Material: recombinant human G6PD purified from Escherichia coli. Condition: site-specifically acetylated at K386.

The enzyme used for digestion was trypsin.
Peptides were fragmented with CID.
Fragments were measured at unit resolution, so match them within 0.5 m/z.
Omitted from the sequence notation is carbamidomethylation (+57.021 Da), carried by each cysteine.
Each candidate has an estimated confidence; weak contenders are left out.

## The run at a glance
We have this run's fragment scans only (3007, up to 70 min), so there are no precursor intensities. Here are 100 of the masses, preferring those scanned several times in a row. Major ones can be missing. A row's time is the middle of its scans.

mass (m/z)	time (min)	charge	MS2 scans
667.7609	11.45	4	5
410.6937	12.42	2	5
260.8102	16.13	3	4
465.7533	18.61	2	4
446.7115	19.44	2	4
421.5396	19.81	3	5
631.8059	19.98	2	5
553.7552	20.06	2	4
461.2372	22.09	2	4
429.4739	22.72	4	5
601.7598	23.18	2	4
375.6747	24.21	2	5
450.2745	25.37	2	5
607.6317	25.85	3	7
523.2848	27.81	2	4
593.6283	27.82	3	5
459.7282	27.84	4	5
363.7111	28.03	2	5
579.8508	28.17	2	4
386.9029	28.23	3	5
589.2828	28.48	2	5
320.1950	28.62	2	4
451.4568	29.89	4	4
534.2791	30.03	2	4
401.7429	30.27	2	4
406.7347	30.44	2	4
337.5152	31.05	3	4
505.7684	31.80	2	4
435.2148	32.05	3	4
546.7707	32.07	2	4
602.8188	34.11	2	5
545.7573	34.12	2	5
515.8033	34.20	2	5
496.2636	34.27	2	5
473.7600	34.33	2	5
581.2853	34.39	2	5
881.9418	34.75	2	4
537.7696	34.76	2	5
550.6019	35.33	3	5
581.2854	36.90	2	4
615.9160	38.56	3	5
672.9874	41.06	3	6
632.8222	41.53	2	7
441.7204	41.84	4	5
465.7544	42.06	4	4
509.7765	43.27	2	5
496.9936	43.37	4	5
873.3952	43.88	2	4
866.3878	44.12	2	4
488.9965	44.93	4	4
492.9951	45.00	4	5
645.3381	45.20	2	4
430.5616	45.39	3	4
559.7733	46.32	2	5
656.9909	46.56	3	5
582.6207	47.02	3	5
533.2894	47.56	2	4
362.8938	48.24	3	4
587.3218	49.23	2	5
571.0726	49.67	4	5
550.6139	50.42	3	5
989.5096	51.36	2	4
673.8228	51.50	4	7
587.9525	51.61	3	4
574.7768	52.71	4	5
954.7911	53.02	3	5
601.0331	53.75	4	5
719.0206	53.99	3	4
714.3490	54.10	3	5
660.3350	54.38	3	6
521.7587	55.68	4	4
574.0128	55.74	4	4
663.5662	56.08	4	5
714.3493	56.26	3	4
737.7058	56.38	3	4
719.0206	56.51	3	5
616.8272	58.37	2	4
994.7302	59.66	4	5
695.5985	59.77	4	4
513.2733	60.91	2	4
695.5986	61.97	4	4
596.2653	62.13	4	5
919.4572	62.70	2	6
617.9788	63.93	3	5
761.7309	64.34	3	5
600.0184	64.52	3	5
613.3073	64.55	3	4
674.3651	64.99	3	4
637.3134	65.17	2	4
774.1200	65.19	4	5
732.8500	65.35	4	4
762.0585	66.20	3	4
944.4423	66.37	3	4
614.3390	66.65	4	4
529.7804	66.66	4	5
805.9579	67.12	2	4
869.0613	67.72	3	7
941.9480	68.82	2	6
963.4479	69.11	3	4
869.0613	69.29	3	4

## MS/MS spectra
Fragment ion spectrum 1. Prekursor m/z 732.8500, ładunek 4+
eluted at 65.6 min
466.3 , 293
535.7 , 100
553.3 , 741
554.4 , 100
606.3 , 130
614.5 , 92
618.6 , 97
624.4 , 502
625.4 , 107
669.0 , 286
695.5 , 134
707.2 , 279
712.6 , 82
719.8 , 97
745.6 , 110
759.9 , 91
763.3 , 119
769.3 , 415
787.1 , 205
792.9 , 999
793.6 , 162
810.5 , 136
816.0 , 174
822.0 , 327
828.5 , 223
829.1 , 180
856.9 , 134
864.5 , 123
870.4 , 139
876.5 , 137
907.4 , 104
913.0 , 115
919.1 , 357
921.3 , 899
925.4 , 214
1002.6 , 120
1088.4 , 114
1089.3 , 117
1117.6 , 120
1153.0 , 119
What each peak is: 466.3 (y3 +YQR), 553.3 (y4 +S), 624.4 (y5 +A), 695.5 (y6 +A), 810.5 (y7 +D), 925.4 (y8 +D), 618.6 (b10 2+), 792.9 (b13 2+ +SYV), 828.5 (b14 2+ +A), 856.9 (b15 2+ +G), 921.3 (b16 2+ +Q), 1002.6 (b17 2+ +Y), 1117.6 (b19 2+ +DD), 1153.0 (b20 2+ +A), 769.3 (b20 3+), 822.0 (b22 3+ +AS), 919.1 (b24 3+ +YQ), 606.3 (y5-H2O), 876.5 (b7-NH3 or b23 3+), 554.4 (y4 isotope), 625.4 (y5 isotope)
Best candidate: LKLEDFFARN(+0.98)SYVAGQYDDAASYQR (moderate, 75%); or LKLEDFFAR(+0.98)NSYVAGQYDDAASYQR (very weak, 10%)
Positional isomers that this scan does not fully resolve.
From: Glucose-6-phosphate 1-dehydrogenase (G6PD, P11413)

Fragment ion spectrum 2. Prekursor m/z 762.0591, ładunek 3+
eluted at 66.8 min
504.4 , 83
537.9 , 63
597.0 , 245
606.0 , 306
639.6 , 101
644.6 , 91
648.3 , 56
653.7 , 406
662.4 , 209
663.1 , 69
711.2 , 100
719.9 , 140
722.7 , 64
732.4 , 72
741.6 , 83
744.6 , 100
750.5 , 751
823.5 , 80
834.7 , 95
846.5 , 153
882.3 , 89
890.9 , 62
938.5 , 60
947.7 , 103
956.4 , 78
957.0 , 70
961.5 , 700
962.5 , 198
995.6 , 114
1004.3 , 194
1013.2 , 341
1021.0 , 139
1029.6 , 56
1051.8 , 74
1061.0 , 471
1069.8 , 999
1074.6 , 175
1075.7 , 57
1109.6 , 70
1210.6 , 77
What each peak is: 504.4 (y4), 732.4 (y6 +DI), 846.5 (y7 +N), 961.5 (y8 +D), 1074.6 (y9 +L), 537.9 (y9 2+), 1029.6 (y18 2+), 823.5 (b7), 938.5 (b8 +N(+0.98)), 995.6 (b9 +G), 1109.6 (b10 +N), 1210.6 (b11 +T), 606.0 (b11 2+), 662.4 (b12 2+ +L), 719.9 (b13 2+ +D), 834.7 (b15 2+ +ND), 890.9 (b16 2+ +I), 956.4 (b17 2+ +M), 1013.2 (b18 2+ +L), 1069.8 (b19 2+ +I), 597.0 (b11-H2O 2+), 947.7 (b17-H2O 2+), 1021.0 (y18-NH3 2+ or y18-H2O 2+), 962.5 (y8 isotope), 1075.7 (y9 isotope)
Best candidate: IITHPNFN(+0.98)GNTLDNDIMLIK (strong, 85%)
From: Trypsin (P00761, Sus scrofa), a common contaminant

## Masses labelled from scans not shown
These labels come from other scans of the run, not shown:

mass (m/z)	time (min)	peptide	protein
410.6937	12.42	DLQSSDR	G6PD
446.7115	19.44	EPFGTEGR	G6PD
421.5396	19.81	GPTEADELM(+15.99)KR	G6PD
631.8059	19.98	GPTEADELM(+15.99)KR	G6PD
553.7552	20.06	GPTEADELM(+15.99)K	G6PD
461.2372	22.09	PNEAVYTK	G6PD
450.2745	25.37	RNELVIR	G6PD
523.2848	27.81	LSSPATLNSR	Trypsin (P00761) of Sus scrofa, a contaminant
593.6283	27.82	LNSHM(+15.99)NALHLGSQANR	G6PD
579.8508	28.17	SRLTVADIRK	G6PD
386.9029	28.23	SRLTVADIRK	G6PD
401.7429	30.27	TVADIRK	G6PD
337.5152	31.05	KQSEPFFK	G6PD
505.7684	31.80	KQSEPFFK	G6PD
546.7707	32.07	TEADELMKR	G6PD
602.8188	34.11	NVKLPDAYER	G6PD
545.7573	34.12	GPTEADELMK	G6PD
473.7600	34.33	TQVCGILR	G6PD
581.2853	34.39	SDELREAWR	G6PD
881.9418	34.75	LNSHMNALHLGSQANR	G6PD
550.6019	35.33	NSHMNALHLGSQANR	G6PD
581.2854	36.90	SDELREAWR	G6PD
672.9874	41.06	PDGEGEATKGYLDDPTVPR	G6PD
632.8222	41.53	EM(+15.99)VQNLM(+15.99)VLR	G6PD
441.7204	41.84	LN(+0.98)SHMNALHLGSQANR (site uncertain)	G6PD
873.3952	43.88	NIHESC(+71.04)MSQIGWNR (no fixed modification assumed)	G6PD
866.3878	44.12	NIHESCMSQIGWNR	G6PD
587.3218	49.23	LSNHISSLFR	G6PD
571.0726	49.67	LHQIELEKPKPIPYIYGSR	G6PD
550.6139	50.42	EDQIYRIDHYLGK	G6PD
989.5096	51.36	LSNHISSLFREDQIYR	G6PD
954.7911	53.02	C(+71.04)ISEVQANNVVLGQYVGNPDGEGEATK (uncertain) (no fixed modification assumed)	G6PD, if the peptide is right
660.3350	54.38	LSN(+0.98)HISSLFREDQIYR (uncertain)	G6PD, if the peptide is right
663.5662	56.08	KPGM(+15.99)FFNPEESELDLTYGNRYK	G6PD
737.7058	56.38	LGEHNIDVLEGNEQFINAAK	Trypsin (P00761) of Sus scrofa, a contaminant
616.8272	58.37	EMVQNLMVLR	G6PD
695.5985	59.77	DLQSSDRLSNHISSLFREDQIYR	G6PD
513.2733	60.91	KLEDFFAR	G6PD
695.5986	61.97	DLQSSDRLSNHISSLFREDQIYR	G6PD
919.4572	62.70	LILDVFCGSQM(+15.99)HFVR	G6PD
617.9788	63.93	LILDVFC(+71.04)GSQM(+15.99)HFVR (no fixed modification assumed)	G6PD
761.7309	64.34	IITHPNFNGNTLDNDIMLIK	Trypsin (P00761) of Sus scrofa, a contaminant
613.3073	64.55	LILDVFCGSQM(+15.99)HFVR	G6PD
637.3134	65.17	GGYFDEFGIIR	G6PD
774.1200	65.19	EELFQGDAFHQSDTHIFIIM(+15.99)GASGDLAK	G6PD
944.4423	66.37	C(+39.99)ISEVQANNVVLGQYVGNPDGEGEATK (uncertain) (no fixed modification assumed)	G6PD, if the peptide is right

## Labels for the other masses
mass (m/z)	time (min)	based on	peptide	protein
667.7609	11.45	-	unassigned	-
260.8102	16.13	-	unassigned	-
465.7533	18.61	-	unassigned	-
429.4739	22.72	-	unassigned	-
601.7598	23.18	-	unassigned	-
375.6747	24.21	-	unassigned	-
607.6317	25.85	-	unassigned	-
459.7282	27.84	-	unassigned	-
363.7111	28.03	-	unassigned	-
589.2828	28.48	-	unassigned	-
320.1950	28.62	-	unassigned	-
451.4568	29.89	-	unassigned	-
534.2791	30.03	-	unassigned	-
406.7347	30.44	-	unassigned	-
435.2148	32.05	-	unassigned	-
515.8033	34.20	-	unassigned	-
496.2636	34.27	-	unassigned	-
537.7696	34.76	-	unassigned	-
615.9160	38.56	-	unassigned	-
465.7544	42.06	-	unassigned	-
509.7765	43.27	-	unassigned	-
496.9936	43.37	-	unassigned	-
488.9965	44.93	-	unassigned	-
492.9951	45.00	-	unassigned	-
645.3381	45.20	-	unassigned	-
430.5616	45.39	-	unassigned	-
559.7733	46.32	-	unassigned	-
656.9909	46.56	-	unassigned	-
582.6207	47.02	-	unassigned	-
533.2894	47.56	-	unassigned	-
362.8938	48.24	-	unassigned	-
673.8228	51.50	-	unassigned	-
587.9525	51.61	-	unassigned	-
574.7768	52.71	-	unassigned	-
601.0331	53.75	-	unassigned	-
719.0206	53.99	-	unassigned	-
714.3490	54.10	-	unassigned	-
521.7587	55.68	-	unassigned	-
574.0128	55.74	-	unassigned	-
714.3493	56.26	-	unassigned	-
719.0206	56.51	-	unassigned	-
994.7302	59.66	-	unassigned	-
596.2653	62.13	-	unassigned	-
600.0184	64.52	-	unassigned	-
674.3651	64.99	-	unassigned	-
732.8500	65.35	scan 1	LKLEDFFARN(+0.98)SYVAGQYDDAASYQR (site uncertain)	G6PD
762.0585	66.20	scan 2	IITHPNFN(+0.98)GNTLDNDIMLIK	Trypsin (P00761) of Sus scrofa, a contaminant
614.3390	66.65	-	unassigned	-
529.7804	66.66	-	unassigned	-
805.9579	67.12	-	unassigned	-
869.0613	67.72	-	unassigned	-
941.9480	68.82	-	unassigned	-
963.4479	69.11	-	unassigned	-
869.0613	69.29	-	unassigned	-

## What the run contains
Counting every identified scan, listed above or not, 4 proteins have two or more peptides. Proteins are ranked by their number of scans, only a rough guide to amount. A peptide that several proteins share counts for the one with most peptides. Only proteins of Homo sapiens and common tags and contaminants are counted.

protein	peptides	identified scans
Glucose-6-phosphate 1-dehydrogenase (G6PD, P11413)	92	1133
Trypsin (P00761, Sus scrofa), a common contaminant	5	33
Keratin, type II cytoskeletal 1 (KRT1, P04264), a common contaminant	2	5
Keratin, type I cytoskeletal 10 (KRT10, P13645) (or a close relative), a common contaminant	2	2